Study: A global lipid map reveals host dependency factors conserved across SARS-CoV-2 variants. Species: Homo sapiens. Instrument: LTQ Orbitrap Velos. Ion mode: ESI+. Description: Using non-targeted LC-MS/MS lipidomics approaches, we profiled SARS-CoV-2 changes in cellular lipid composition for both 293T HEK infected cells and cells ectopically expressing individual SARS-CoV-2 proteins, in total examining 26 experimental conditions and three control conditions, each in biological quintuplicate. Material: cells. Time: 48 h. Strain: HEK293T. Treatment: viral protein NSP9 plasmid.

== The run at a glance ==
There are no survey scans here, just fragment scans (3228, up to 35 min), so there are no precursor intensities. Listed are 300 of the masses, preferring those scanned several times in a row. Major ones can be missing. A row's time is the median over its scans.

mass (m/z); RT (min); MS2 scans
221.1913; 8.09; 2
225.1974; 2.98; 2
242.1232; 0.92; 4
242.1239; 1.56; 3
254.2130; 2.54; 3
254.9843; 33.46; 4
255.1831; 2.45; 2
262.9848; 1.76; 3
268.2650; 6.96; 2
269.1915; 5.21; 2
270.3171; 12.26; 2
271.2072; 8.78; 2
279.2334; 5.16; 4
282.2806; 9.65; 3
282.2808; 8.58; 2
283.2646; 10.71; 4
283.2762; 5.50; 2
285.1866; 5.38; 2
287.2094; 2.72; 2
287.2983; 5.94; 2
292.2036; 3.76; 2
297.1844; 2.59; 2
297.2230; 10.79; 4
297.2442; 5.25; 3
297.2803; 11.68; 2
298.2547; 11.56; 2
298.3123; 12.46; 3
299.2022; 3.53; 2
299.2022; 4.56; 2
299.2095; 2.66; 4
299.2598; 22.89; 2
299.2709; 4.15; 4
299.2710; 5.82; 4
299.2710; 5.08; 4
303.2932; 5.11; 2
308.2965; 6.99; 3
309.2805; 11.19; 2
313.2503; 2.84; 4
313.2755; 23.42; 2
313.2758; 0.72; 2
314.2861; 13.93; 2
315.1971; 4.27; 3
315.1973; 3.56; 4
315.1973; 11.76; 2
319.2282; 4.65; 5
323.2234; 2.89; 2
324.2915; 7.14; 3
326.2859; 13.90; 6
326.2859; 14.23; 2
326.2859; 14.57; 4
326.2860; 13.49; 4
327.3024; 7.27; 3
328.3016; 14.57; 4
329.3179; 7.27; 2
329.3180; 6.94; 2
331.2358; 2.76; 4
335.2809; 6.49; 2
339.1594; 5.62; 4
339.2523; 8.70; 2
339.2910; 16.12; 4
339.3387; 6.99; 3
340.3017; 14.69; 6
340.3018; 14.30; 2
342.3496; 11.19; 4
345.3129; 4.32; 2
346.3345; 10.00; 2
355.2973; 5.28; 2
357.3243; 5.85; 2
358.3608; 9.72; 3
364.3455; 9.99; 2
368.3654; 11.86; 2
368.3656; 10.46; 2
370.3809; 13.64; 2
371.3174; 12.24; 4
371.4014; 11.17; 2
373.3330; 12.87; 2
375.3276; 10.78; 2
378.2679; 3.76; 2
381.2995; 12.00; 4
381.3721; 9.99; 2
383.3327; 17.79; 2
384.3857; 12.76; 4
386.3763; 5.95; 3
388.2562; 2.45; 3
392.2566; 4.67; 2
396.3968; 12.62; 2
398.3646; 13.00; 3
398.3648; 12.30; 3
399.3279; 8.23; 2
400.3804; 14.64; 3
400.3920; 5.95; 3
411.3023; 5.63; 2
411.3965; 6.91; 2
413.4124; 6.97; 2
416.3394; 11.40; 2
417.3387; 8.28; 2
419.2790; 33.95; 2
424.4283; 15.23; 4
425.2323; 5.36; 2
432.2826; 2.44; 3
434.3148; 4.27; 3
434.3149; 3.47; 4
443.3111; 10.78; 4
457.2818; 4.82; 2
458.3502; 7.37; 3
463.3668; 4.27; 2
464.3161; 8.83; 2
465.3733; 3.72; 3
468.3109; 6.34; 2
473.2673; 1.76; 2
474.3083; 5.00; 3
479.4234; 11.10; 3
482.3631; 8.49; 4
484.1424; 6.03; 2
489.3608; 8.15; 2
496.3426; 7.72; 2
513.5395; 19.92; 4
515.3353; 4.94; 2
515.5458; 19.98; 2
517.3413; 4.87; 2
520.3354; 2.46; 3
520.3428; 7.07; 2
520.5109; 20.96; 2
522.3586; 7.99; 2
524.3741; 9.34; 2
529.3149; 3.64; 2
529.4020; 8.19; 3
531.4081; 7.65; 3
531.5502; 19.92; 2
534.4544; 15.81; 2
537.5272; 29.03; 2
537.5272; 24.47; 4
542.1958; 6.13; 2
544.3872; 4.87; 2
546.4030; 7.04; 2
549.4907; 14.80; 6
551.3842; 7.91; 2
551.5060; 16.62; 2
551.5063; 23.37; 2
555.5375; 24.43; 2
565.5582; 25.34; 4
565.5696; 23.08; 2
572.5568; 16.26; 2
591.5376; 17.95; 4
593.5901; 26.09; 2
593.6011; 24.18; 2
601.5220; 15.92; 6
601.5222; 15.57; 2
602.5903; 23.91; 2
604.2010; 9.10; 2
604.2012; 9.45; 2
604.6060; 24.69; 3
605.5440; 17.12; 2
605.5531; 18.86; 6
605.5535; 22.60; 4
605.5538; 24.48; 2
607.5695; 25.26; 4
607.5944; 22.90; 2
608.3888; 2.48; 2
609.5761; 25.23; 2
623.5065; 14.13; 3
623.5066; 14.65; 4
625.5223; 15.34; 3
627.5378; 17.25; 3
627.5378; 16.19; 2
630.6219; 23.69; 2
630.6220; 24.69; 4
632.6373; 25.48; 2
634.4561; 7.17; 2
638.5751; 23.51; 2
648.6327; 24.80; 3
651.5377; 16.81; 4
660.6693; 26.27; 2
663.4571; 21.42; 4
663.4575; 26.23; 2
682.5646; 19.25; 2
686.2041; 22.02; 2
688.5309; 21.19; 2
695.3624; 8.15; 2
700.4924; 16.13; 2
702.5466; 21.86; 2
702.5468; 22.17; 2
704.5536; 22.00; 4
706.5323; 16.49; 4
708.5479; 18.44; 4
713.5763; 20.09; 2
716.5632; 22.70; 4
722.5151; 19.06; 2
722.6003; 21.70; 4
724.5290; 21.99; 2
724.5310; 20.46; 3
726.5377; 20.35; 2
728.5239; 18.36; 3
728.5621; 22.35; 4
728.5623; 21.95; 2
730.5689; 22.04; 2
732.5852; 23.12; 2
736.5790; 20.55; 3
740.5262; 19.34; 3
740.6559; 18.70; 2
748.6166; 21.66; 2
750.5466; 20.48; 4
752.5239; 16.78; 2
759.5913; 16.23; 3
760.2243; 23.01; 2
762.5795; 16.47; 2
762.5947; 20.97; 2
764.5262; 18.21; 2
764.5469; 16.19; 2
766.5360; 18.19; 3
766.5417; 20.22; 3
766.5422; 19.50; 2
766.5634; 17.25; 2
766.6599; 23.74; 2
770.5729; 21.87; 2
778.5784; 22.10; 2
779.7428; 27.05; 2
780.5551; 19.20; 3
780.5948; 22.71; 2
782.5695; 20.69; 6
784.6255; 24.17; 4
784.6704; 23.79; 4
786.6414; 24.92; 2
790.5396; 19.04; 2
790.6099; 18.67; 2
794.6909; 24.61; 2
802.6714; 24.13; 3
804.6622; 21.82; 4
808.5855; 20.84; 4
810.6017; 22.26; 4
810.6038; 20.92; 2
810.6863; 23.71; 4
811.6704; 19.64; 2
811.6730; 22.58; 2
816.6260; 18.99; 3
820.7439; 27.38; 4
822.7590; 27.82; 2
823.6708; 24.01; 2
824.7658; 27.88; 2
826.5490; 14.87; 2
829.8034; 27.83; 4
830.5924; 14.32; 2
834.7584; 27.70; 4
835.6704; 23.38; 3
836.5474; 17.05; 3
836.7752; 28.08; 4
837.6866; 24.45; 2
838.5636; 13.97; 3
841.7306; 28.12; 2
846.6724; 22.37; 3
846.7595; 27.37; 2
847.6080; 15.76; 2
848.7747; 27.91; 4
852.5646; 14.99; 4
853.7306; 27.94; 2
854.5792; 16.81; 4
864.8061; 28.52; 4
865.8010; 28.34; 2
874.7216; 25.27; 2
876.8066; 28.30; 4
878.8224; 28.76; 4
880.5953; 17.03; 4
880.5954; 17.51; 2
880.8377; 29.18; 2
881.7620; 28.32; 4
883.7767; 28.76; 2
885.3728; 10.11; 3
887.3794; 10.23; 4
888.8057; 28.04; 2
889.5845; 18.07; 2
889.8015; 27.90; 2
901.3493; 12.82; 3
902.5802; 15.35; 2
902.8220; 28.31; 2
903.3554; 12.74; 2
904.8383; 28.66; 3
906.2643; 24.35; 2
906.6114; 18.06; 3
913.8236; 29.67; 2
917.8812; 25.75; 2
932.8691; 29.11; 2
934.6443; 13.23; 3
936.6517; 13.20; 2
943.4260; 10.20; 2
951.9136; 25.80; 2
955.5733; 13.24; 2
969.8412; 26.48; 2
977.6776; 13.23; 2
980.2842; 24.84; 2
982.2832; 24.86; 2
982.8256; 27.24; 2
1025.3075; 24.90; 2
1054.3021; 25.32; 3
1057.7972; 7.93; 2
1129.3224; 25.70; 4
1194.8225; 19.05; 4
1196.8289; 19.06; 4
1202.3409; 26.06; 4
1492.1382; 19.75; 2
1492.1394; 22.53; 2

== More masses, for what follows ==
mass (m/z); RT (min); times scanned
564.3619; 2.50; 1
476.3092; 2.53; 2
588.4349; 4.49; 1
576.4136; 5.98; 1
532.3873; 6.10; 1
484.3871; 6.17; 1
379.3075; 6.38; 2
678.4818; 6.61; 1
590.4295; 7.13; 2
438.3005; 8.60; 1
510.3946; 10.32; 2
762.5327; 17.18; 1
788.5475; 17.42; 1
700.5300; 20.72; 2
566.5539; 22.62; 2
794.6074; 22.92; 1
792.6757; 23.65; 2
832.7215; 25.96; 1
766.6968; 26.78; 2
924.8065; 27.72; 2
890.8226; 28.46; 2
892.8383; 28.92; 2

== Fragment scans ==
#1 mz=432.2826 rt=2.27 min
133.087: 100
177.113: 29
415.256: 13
Nonaethylene glycol, OCCOCCOCCOCCOCCOCCOCCOCCOCCO; C18H38O10, [M+NH4]+. No standard was run. Class: Organooxygen compounds.
Candidates for C18H38O10 [M+NH4]+, with the chance of each: Nonaethylene glycol, OCCOCCOCCOCCOCCOCCOCCOCCOCCO: 0.91; none of these: 0.09
Annotated peaks: 133.087 C6H13O3+ (*CCOCCOCCO); 177.113 C8H17O4+ (*CCOCCOCCOCCO); 415.256 C18H39O10+ (NH3 lost)

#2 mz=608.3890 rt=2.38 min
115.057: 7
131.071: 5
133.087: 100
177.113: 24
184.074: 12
Likely HO-PEG13-OH, OCCOCCOCCOCCOCCOCCOCCOCCOCCOCCOCCOCCOCCO (C26H54O14, [M+NH4]+). Class: Organooxygen compounds.
Candidates for C26H54O14 [M+NH4]+, with the chance of each: HO-PEG13-OH, OCCOCCOCCOCCOCCOCCOCCOCCOCCOCCOCCOCCOCCO: 0.88; none of these: 0.12
Annotated peaks: 131.071 C6H11O3+; 133.087 C6H13O3+ (*CCOCCOCCO); 177.113 C8H17O4+ (*CCOCCOCCOCCO)

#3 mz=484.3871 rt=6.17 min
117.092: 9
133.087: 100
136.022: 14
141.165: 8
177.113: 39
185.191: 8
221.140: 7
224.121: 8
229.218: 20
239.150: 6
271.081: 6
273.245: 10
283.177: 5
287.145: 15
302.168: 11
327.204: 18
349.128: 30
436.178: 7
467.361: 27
Tentatively CCCCCCCCCCOCCOCCOCCOCCOCCOCCOCCO or a related isomer (C24H50O8, [M+NH4]+). Class: Organooxygen compounds.
Annotated peaks: 117.092 C6H13O2+; 133.087 C6H13O3+; 141.165 C10H21+; 177.113 C8H17O4+; 185.191 C12H25O+; 221.140 C10H21O5+; 229.218 C14H29O2+; 239.150 C10H23O6+; 283.177 C12H27O7+; 327.204 C14H31O8+ (C10H23N lost); 467.361 C24H51O8+ (NH3 lost)

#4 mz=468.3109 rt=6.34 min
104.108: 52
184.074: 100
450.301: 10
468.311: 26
Level 3: LPC 14:0 | C22H46NO7P | [M+H]+.
Annotated peaks: 104.108 C5H14NO+; 184.074 C5H15NO4P+; 450.301 C22H45NO6P+ (H2O lost); 468.311 C22H47NO7P+ (precursor)

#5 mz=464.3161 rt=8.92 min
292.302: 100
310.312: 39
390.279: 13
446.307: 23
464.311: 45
Lipid LPE O-18:2 (C23H46NO6P, [M+H]+); chains and positions are not fixed.
Annotated peaks: 292.302 C20H38N+ (C3H9O6P lost); 310.312 C20H40NO+ (C3H7O5P lost); 390.279 C20H41NO4P+ (C3H6O2 lost); 446.307 C23H45NO5P+ (H2O lost)

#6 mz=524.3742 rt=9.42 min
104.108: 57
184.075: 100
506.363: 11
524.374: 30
lysophosphatidylcholine; LPC 18:0; C26H54NO7P; [M+H]+.
Annotated peaks: 104.108 C5H14NO+; 184.075 C5H15NO4P+; 506.363 C26H53NO6P+ (H2O lost); 524.374 C26H55NO7P+ (precursor)

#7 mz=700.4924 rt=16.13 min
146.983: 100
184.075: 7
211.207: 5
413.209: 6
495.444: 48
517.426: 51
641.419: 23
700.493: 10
Level 3: C36H72NO8P | [M+Na]+ | PC 28:0 or isomer.
Annotated peaks: 146.983 C2H5NaO4P+; 211.207 C14H27O+; 413.209 C19H35NaO6P+; 495.444 C31H59O4+; 517.426 C31H58NaO4+ (C5H14NO4P lost); 700.493 C36H72NNaO8P+ (precursor)

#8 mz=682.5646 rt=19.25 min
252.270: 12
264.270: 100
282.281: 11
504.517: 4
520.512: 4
Likely the lipid HexCer 34:1;O2 (C40H77NO8, [M+H-H2O]+).
Annotated peaks: 252.270 C17H34N+; 264.270 C18H34N+; 282.281 C18H36NO+; 504.517 C34H66NO+ (C6H10O6 lost); 520.512 C34H66NO2+ (C6H10O5 lost)

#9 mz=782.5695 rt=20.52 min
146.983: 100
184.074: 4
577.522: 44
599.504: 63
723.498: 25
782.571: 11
Lipid PC 34:1 (C42H82NO8P, [M+Na]+); chains and positions are not fixed.
Annotated peaks: 146.983 C2H5NaO4P+; 577.522 C37H69O4+; 599.504 C37H68NaO4+ (C5H14NO4P lost); 723.498 C39H73NaO8P+ (C3H9N lost); 782.571 C42H82NNaO8P+ (precursor)

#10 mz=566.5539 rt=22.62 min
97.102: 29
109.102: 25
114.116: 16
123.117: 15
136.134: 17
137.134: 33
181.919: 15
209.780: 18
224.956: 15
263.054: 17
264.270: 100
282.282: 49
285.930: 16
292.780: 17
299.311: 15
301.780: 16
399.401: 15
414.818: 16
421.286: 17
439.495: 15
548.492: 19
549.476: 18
ceramide; Cer 18:1;O2/18:0; C36H71NO3; [M+H]+.
Annotated peaks: 97.102 C7H13+; 109.102 C8H13+; 123.117 C9H15+; 137.134 C10H17+; 264.270 C18H34N+

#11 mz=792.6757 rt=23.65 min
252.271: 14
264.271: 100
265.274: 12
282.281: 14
Likely the lipid HexCer 42:2;O2 (C48H91NO8, [M+H-H2O]+).
Annotated peaks: 252.271 C17H34N+; 264.271 C18H34N+; 282.281 C18H36NO+

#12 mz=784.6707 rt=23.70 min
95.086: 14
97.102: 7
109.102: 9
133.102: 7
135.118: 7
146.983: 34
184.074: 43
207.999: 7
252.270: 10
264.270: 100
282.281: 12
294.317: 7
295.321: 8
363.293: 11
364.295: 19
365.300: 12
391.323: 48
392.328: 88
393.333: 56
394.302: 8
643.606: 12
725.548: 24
Level 3: HexCer 18:1;O2/22:0 | C46H89NO8 | [M+H]+. Double-bond positions are not determined.
Annotated peaks: 95.086 C7H11+; 97.102 C7H13+; 109.102 C8H13+; 133.102 C10H13+; 135.118 C10H15+; 252.270 C17H34N+; 264.270 C18H34N+; 282.281 C18H36NO+; 294.317 C20H40N+; 363.293 C26H37N+•; 391.323 C25H43O3+; 643.606 C43H79O3+

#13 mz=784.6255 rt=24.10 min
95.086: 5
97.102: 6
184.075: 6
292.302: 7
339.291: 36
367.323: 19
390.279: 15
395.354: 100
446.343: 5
Lipid PE O-40:3 (C45H86NO7P, [M+H]+); chains and positions are not fixed.
Annotated peaks: 95.086 C7H11+; 97.102 C7H13+; 184.075 C5H15NO4P+; 292.302 C20H38N+; 339.291 C21H39O3+; 367.323 C23H43O3+; 390.279 C20H41NO4P+; 395.354 C25H47O3+; 446.343 C24H49NO4P+

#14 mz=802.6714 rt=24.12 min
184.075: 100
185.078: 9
[M+H]+ of PC O-38:1, C46H92NO7P (rule-based lipid annotation).
Annotated peaks: 184.075 C5H15NO4P+

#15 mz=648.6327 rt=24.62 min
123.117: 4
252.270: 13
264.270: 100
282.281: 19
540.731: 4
Cer 18:1;O2/24:1, C42H81NO3, [M+H]+; ceramide by its class-specific fragments.
Annotated peaks: 123.117 C9H15+; 252.270 C17H34N+; 264.270 C18H34N+; 282.281 C18H36NO+

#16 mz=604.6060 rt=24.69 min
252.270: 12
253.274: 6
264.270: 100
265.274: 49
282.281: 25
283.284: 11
ceramide; Cer 18:1;O2/22:0; C40H79NO3; [M+H-H2O]+.
Annotated peaks: 252.270 C17H34N+; 264.270 C18H34N+; 282.281 C18H36NO+

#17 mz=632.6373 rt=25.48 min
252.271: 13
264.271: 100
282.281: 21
Level 3: Cer 18:1;O2/24:0 | C42H83NO3 | [M+H-H2O]+.
Annotated peaks: 252.271 C17H34N+; 264.271 C18H34N+; 282.281 C18H36NO+

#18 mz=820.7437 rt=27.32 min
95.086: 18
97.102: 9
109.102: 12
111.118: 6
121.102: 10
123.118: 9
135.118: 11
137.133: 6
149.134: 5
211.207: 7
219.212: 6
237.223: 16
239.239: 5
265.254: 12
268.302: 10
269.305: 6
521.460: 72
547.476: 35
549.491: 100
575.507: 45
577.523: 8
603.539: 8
Lipid: TG 48:2 (C51H94O6, [M+NH4]+).
Annotated peaks: 95.086 C7H11+; 97.102 C7H13+; 109.102 C8H13+; 111.118 C8H15+; 121.102 C9H13+; 123.118 C9H15+; 135.118 C10H15+; 137.133 C10H17+; 149.134 C11H17+; 211.207 C14H27O+; 219.212 C16H27+; 237.223 C16H29O+; 239.239 C16H31O+; 265.254 C18H33O+; 268.302 C18H38N+; 521.460 C33H61O4+; 547.476 C35H63O4+; 549.491 C35H65O4+; 575.507 C37H67O4+; 577.523 C37H69O4+; 603.539 C39H71O4+

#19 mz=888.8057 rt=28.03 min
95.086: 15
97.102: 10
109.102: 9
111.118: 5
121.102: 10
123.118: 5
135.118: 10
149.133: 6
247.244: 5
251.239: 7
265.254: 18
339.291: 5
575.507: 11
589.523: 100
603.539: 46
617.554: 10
Level 3: TG 53:3 | C56H102O6 | [M+NH4]+. Only the total of carbons and double bonds is known.
Annotated peaks: 95.086 C7H11+; 97.102 C7H13+; 109.102 C8H13+; 111.118 C8H15+; 121.102 C9H13+; 123.118 C9H15+; 135.118 C10H15+; 149.133 C11H17+; 247.244 C18H31+; 251.239 C17H31O+; 265.254 C18H33O+; 339.291 C21H39O3+; 575.507 C37H67O4+; 589.523 C38H69O4+; 603.539 C39H71O4+; 617.554 C40H73O4+

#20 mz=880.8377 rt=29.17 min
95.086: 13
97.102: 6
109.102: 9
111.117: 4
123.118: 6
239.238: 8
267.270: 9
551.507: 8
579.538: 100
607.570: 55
Level 3: TG 52:0 | C55H106O6 | [M+NH4]+.
Annotated peaks: 95.086 C7H11+; 97.102 C7H13+; 109.102 C8H13+; 111.117 C8H15+; 123.118 C9H15+; 239.238 C16H31O+; 267.270 C18H35O+; 551.507 C35H67O4+; 579.538 C37H71O4+; 607.570 C39H75O4+

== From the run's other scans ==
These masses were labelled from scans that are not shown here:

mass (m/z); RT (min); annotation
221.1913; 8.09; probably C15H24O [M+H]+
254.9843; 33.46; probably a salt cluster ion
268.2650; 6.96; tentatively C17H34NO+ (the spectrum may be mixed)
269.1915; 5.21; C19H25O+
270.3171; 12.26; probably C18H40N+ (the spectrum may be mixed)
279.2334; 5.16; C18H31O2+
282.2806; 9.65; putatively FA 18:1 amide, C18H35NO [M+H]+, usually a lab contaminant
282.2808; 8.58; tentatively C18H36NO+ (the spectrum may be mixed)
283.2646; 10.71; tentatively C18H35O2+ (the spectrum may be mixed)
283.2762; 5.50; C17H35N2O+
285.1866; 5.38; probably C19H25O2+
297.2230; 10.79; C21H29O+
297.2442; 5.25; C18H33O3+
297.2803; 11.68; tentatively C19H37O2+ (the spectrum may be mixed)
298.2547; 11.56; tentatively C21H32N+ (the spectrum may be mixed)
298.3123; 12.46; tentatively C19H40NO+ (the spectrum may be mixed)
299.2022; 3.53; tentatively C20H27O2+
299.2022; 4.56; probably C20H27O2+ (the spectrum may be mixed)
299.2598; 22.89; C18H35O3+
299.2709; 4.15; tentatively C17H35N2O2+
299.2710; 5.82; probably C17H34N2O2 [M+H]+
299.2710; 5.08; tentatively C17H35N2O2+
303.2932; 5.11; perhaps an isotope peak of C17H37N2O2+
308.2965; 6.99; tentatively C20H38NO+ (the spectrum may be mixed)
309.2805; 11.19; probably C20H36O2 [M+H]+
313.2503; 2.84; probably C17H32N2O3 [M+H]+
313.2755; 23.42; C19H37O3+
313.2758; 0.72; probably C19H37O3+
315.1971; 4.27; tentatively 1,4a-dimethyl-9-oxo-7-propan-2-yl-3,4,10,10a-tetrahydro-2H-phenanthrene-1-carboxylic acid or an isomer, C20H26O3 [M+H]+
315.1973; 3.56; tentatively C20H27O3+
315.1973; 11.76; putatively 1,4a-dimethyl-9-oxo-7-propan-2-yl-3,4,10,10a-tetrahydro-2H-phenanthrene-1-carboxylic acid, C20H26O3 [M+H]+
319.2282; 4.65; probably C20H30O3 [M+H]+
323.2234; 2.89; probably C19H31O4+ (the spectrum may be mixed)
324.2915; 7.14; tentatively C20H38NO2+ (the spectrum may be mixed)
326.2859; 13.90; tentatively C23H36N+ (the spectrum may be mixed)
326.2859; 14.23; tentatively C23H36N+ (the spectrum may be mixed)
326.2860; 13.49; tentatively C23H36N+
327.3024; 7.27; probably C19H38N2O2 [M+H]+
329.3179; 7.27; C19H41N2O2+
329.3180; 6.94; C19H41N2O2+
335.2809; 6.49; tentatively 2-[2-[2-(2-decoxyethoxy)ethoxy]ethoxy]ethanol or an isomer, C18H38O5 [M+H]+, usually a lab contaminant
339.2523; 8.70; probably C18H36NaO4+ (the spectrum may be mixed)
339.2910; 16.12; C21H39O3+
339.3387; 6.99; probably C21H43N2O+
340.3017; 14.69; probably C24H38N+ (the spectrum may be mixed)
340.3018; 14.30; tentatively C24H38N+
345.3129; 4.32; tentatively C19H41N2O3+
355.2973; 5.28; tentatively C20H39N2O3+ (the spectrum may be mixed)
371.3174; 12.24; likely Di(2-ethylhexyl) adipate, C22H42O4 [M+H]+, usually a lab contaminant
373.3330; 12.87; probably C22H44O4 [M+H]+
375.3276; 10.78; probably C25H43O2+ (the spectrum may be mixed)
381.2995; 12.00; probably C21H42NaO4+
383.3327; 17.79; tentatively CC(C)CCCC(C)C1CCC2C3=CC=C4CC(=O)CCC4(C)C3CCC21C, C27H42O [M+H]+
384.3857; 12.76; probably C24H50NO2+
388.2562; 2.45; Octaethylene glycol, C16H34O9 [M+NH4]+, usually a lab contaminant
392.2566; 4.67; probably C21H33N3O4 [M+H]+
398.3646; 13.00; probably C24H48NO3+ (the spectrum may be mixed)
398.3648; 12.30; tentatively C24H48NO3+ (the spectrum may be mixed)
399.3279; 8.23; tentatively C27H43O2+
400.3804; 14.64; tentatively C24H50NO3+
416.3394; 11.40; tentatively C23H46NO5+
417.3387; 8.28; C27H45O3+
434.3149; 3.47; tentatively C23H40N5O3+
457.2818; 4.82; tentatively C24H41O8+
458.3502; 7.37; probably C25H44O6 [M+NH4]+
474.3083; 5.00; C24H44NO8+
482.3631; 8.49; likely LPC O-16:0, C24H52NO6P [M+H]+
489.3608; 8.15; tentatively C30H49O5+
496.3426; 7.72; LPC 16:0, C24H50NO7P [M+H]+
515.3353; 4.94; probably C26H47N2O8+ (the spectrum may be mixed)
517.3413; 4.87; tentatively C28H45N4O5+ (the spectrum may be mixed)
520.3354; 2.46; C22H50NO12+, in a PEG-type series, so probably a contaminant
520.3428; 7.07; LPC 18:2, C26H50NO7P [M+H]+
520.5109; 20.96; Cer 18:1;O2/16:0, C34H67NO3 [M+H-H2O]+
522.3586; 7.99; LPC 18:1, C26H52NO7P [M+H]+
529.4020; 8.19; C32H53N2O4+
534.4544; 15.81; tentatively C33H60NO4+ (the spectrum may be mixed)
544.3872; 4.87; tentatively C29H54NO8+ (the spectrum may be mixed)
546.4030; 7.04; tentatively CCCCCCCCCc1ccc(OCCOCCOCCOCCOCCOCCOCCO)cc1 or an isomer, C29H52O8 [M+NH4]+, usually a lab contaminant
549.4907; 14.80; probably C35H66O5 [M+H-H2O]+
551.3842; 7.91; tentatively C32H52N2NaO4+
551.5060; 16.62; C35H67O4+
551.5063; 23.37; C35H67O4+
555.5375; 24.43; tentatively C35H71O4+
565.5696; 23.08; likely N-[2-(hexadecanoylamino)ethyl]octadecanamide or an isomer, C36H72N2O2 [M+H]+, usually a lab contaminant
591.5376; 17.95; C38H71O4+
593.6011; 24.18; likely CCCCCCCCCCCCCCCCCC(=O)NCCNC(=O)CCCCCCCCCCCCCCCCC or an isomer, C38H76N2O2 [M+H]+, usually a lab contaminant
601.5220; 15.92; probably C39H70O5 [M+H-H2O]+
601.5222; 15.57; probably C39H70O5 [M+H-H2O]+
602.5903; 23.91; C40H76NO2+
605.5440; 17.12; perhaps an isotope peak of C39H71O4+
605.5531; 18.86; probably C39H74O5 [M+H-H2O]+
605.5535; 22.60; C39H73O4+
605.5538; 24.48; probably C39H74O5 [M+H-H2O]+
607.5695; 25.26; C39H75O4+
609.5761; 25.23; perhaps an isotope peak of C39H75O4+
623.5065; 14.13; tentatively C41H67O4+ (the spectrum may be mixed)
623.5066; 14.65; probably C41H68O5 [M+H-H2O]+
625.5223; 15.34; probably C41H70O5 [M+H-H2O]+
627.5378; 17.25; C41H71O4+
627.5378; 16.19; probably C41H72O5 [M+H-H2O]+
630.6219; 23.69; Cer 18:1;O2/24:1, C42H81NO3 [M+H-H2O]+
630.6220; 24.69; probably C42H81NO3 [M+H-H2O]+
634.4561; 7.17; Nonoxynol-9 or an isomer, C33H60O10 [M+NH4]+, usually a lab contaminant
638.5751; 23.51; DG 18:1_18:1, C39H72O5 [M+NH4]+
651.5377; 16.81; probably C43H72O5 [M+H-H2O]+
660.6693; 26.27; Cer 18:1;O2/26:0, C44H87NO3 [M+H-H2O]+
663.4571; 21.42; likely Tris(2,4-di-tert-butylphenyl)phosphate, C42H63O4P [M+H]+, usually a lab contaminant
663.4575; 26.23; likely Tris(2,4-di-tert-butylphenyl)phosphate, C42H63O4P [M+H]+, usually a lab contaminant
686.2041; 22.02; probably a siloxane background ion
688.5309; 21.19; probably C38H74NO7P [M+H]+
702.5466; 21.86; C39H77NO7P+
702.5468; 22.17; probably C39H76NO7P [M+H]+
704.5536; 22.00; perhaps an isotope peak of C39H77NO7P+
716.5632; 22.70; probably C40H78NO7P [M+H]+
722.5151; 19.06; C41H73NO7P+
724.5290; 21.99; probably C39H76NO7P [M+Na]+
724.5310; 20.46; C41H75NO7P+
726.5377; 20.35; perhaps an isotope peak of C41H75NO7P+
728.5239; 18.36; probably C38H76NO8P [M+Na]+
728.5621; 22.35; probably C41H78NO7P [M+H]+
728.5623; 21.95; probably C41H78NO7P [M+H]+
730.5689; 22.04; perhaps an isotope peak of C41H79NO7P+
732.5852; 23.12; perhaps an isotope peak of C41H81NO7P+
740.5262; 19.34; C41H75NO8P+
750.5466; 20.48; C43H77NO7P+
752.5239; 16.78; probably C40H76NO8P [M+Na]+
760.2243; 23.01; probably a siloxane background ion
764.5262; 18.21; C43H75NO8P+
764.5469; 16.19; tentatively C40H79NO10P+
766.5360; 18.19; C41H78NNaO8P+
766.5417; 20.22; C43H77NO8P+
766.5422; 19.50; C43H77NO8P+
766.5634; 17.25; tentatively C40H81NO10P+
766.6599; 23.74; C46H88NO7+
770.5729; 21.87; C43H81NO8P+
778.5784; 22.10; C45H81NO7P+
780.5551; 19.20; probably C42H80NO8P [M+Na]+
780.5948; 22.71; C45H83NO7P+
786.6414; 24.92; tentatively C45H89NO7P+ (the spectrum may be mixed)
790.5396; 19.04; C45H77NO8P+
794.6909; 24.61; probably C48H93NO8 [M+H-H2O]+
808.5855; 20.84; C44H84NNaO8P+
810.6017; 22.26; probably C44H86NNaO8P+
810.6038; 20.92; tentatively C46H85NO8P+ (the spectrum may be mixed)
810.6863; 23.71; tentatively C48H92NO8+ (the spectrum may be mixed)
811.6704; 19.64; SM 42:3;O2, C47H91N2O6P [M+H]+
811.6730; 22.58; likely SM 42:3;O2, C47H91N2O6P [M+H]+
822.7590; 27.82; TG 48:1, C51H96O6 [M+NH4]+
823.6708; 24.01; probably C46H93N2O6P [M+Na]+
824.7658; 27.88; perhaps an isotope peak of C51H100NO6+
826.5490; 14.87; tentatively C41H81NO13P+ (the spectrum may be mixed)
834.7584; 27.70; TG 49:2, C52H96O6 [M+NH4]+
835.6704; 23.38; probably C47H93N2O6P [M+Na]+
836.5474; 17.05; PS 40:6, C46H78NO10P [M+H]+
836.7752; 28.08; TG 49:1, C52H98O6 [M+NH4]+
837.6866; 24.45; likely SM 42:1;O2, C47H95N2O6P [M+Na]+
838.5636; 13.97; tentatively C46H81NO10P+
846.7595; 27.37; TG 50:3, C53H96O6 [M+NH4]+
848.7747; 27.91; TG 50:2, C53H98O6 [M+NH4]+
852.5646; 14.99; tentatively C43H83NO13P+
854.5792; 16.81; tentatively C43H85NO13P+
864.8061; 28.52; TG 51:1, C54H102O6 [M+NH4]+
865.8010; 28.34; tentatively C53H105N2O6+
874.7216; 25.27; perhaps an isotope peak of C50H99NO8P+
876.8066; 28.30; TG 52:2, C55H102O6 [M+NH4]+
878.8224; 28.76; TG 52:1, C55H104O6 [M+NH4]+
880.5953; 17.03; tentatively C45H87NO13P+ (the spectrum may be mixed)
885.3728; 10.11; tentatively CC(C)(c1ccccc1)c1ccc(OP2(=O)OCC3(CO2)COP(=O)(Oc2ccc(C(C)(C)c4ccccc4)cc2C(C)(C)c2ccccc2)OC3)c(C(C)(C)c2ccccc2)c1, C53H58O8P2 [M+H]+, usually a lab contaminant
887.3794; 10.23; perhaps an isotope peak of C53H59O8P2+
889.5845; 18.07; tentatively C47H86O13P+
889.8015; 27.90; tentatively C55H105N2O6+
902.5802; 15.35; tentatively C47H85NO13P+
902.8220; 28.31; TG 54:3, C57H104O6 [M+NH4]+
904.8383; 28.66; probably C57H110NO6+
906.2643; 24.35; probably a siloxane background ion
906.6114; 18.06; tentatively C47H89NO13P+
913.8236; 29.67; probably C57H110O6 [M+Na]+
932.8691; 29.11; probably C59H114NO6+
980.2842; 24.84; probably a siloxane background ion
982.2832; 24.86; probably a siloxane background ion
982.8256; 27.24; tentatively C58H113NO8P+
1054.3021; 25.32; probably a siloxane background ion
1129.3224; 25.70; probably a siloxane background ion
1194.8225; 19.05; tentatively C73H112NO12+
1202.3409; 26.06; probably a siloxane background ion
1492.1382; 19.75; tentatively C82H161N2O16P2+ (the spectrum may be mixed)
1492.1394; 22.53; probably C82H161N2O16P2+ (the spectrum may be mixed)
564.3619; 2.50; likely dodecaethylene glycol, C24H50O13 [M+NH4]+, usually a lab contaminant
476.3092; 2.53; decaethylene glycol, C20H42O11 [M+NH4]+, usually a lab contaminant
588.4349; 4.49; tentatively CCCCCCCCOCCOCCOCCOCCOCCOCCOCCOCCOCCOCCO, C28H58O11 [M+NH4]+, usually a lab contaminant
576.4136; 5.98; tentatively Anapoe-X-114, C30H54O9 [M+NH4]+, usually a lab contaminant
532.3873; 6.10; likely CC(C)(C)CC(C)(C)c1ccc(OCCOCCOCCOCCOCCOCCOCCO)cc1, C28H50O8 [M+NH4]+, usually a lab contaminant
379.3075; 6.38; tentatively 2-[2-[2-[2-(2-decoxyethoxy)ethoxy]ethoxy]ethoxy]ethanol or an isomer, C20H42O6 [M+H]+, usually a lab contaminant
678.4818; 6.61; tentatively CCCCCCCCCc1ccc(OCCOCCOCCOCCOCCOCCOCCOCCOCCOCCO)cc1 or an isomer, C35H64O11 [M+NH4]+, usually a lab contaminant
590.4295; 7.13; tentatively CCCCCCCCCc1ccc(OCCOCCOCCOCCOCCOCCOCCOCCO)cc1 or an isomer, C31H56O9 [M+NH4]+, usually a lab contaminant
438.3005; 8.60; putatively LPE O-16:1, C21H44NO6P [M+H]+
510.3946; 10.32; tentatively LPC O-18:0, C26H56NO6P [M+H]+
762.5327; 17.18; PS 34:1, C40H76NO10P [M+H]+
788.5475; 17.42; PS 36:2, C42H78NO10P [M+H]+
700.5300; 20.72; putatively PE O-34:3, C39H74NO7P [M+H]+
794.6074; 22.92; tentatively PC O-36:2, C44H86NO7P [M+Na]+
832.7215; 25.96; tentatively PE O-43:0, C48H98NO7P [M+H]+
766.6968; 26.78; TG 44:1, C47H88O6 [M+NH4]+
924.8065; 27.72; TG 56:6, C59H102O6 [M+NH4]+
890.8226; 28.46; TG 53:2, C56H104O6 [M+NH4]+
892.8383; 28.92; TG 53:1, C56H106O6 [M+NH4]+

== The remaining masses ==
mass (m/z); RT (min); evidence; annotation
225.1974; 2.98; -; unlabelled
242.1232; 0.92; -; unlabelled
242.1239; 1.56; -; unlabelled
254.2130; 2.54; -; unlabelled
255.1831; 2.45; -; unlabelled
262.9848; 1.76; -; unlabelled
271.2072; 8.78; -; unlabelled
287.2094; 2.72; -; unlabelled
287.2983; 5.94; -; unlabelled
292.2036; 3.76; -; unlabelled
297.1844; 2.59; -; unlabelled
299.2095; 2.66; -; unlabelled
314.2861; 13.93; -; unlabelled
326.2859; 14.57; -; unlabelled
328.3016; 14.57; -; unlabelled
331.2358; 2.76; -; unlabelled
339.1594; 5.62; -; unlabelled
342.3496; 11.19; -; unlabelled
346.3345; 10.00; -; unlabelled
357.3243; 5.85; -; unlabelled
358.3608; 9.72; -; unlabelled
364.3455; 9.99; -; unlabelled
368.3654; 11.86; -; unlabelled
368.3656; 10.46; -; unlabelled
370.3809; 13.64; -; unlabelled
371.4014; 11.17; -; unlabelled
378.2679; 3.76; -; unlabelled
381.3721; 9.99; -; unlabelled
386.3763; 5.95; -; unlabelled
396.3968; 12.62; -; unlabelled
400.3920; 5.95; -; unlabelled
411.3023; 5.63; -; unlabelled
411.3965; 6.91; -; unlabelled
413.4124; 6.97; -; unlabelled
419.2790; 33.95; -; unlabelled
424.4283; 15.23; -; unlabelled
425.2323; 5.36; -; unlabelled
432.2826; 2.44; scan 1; Nonaethylene glycol, C18H38O10 [M+NH4]+, usually a lab contaminant
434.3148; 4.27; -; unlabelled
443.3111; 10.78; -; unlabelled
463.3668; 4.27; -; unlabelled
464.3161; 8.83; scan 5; LPE O-18:2, C23H46NO6P [M+H]+
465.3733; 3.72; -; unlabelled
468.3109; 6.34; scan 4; LPC 14:0, C22H46NO7P [M+H]+
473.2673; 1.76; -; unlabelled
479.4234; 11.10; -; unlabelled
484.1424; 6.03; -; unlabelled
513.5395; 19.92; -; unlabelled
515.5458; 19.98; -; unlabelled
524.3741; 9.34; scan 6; LPC 18:0, C26H54NO7P [M+H]+
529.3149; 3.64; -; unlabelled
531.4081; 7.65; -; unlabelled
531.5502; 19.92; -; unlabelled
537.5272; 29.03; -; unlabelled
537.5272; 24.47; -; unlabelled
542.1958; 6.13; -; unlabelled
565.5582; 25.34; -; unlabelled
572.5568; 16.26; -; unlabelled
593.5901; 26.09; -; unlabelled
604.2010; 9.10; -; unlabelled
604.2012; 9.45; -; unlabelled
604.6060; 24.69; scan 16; Cer 18:1;O2/22:0, C40H79NO3 [M+H-H2O]+
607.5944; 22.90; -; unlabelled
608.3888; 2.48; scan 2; likely HO-PEG13-OH, C26H54O14 [M+NH4]+, usually a lab contaminant
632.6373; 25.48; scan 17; Cer 18:1;O2/24:0, C42H83NO3 [M+H-H2O]+
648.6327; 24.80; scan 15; Cer 18:1;O2/24:1, C42H81NO3 [M+H]+
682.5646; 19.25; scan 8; likely HexCer 34:1;O2, C40H77NO8 [M+H-H2O]+
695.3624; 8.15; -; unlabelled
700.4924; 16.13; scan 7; tentatively PC 28:0 or an isomer, C36H72NO8P [M+Na]+
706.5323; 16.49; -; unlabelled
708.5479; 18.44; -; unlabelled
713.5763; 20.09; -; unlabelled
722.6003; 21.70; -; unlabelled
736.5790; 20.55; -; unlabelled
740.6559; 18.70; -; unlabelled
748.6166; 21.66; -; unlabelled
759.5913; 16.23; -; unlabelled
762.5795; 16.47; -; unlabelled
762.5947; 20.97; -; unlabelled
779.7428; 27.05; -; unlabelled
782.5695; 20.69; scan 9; PC 34:1, C42H82NO8P [M+Na]+
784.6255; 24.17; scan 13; PE O-40:3, C45H86NO7P [M+H]+
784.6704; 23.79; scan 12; HexCer 18:1;O2/22:0, C46H89NO8 [M+H]+
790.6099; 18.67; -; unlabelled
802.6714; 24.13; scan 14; PC O-38:1, C46H92NO7P [M+H]+
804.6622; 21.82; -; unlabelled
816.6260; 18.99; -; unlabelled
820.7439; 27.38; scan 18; TG 48:2, C51H94O6 [M+NH4]+
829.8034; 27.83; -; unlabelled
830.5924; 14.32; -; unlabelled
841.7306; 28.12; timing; probably [M+Na]+ of the molecule that gives 836.7752 (TG 49:1)
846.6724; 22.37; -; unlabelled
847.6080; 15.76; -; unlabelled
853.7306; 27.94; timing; probably [M+Na]+ of the molecule that gives 848.7747 (TG 50:2)
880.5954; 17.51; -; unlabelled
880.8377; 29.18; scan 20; TG 52:0, C55H106O6 [M+NH4]+
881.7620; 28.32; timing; probably [M+Na]+ of the molecule that gives 876.8066 (TG 52:2)
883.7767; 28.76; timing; probably [M+Na]+ of the molecule that gives 878.8224 (TG 52:1)
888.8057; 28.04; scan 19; TG 53:3, C56H102O6 [M+NH4]+
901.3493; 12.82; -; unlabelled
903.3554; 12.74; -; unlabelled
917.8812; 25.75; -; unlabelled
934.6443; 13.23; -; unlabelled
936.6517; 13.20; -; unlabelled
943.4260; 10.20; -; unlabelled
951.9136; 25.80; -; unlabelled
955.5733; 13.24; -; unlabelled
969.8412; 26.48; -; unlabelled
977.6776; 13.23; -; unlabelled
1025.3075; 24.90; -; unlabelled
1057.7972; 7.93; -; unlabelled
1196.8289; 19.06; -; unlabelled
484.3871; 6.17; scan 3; tentatively CCCCCCCCCCOCCOCCOCCOCCOCCOCCOCCO or an isomer, C24H50O8 [M+NH4]+, usually a lab contaminant
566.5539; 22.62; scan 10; Cer 18:1;O2/18:0, C36H71NO3 [M+H]+
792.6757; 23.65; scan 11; likely HexCer 42:2;O2, C48H91NO8 [M+H-H2O]+

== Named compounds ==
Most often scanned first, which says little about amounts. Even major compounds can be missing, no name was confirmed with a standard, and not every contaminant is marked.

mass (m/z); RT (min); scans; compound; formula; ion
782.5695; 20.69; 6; PC 34:1; C42H82NO8P; [M+Na]+
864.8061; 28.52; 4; TG 51:1; C54H102O6; [M+NH4]+
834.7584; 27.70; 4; TG 49:2; C52H96O6; [M+NH4]+
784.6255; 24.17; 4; PE O-40:3; C45H86NO7P; [M+H]+
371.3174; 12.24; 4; likely Di(2-ethylhexyl) adipate, usually a lab contaminant; C22H42O4; [M+H]+
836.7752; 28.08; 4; TG 49:1; C52H98O6; [M+NH4]+
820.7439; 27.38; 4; TG 48:2; C51H94O6; [M+NH4]+
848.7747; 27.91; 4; TG 50:2; C53H98O6; [M+NH4]+
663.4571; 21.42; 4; likely Tris(2,4-di-tert-butylphenyl)phosphate, usually a lab contaminant; C42H63O4P; [M+H]+
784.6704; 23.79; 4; HexCer 18:1;O2/22:0; C46H89NO8; [M+H]+
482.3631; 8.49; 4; likely LPC O-16:0; C24H52NO6P; [M+H]+
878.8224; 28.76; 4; TG 52:1; C55H104O6; [M+NH4]+
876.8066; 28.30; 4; TG 52:2; C55H102O6; [M+NH4]+
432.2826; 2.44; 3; Nonaethylene glycol, usually a lab contaminant; C18H38O10; [M+NH4]+
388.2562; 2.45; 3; Octaethylene glycol, usually a lab contaminant; C16H34O9; [M+NH4]+
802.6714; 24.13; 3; PC O-38:1; C46H92NO7P; [M+H]+
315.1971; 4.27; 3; tentatively 1,4a-dimethyl-9-oxo-7-propan-2-yl-3,4,10,10a-tetrahydro-2H-phenanthrene-1-carboxylic acid or an isomer; C20H26O3; [M+H]+
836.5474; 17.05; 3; PS 40:6; C46H78NO10P; [M+H]+
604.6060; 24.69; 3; Cer 18:1;O2/22:0; C40H79NO3; [M+H-H2O]+
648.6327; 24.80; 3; Cer 18:1;O2/24:1; C42H81NO3; [M+H]+
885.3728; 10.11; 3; tentatively CC(C)(c1ccccc1)c1ccc(OP2(=O)OCC3(CO2)COP(=O)(Oc2ccc(C(C)(C)c4ccccc4)cc2C(C)(C)c2ccccc2)OC3)c(C(C)(C)c2ccccc2)c1, usually a lab contaminant; C53H58O8P2; [M+H]+
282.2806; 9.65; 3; putatively FA 18:1 amide, usually a lab contaminant; C18H35NO; [M+H]+
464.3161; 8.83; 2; LPE O-18:2; C23H46NO6P; [M+H]+
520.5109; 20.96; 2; Cer 18:1;O2/16:0; C34H67NO3; [M+H-H2O]+
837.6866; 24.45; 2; likely SM 42:1;O2; C47H95N2O6P; [M+Na]+
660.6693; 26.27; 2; Cer 18:1;O2/26:0; C44H87NO3; [M+H-H2O]+
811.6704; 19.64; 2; SM 42:3;O2; C47H91N2O6P; [M+H]+
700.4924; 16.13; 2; tentatively PC 28:0 or an isomer; C36H72NO8P; [M+Na]+
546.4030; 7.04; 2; tentatively CCCCCCCCCc1ccc(OCCOCCOCCOCCOCCOCCOCCO)cc1 or an isomer, usually a lab contaminant; C29H52O8; [M+NH4]+
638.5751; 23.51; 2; DG 18:1_18:1; C39H72O5; [M+NH4]+
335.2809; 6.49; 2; tentatively 2-[2-[2-(2-decoxyethoxy)ethoxy]ethoxy]ethanol or an isomer, usually a lab contaminant; C18H38O5; [M+H]+
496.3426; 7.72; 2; LPC 16:0; C24H50NO7P; [M+H]+
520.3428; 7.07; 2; LPC 18:2; C26H50NO7P; [M+H]+
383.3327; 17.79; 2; tentatively CC(C)CCCC(C)C1CCC2C3=CC=C4CC(=O)CCC4(C)C3CCC21C; C27H42O; [M+H]+
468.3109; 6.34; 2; LPC 14:0; C22H46NO7P; [M+H]+
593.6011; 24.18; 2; likely CCCCCCCCCCCCCCCCCC(=O)NCCNC(=O)CCCCCCCCCCCCCCCCC or an isomer, usually a lab contaminant; C38H76N2O2; [M+H]+
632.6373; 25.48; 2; Cer 18:1;O2/24:0; C42H83NO3; [M+H-H2O]+
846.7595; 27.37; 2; TG 50:3; C53H96O6; [M+NH4]+
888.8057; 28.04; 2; TG 53:3; C56H102O6; [M+NH4]+
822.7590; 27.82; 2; TG 48:1; C51H96O6; [M+NH4]+
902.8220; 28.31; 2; TG 54:3; C57H104O6; [M+NH4]+
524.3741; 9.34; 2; LPC 18:0; C26H54NO7P; [M+H]+
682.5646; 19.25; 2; likely HexCer 34:1;O2; C40H77NO8; [M+H-H2O]+
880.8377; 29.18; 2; TG 52:0; C55H106O6; [M+NH4]+
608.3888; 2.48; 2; likely HO-PEG13-OH, usually a lab contaminant; C26H54O14; [M+NH4]+
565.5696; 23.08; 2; likely N-[2-(hexadecanoylamino)ethyl]octadecanamide or an isomer, usually a lab contaminant; C36H72N2O2; [M+H]+
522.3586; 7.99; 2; LPC 18:1; C26H52NO7P; [M+H]+
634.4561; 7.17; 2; Nonoxynol-9 or an isomer, usually a lab contaminant; C33H60O10; [M+NH4]+
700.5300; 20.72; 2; putatively PE O-34:3; C39H74NO7P; [M+H]+
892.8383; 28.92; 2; TG 53:1; C56H106O6; [M+NH4]+
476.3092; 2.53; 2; decaethylene glycol, usually a lab contaminant; C20H42O11; [M+NH4]+
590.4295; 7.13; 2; tentatively CCCCCCCCCc1ccc(OCCOCCOCCOCCOCCOCCOCCOCCO)cc1 or an isomer, usually a lab contaminant; C31H56O9; [M+NH4]+
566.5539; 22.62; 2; Cer 18:1;O2/18:0; C36H71NO3; [M+H]+
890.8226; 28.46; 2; TG 53:2; C56H104O6; [M+NH4]+
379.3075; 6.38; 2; tentatively 2-[2-[2-[2-(2-decoxyethoxy)ethoxy]ethoxy]ethoxy]ethanol or an isomer, usually a lab contaminant; C20H42O6; [M+H]+
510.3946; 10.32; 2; tentatively LPC O-18:0; C26H56NO6P; [M+H]+
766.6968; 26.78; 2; TG 44:1; C47H88O6; [M+NH4]+
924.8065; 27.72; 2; TG 56:6; C59H102O6; [M+NH4]+
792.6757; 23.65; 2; likely HexCer 42:2;O2; C48H91NO8; [M+H-H2O]+
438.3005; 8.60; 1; putatively LPE O-16:1; C21H44NO6P; [M+H]+
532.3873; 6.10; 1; likely CC(C)(C)CC(C)(C)c1ccc(OCCOCCOCCOCCOCCOCCOCCO)cc1, usually a lab contaminant; C28H50O8; [M+NH4]+
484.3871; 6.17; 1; tentatively CCCCCCCCCCOCCOCCOCCOCCOCCOCCOCCO or an isomer, usually a lab contaminant; C24H50O8; [M+NH4]+
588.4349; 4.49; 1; tentatively CCCCCCCCOCCOCCOCCOCCOCCOCCOCCOCCOCCOCCO, usually a lab contaminant; C28H58O11; [M+NH4]+
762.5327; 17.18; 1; PS 34:1; C40H76NO10P; [M+H]+
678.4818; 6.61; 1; tentatively CCCCCCCCCc1ccc(OCCOCCOCCOCCOCCOCCOCCOCCOCCOCCO)cc1 or an isomer, usually a lab contaminant; C35H64O11; [M+NH4]+
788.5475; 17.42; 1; PS 36:2; C42H78NO10P; [M+H]+
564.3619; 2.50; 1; likely dodecaethylene glycol, usually a lab contaminant; C24H50O13; [M+NH4]+
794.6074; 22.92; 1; tentatively PC O-36:2; C44H86NO7P; [M+Na]+
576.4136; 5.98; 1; tentatively Anapoe-X-114, usually a lab contaminant; C30H54O9; [M+NH4]+
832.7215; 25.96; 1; tentatively PE O-43:0; C48H98NO7P; [M+H]+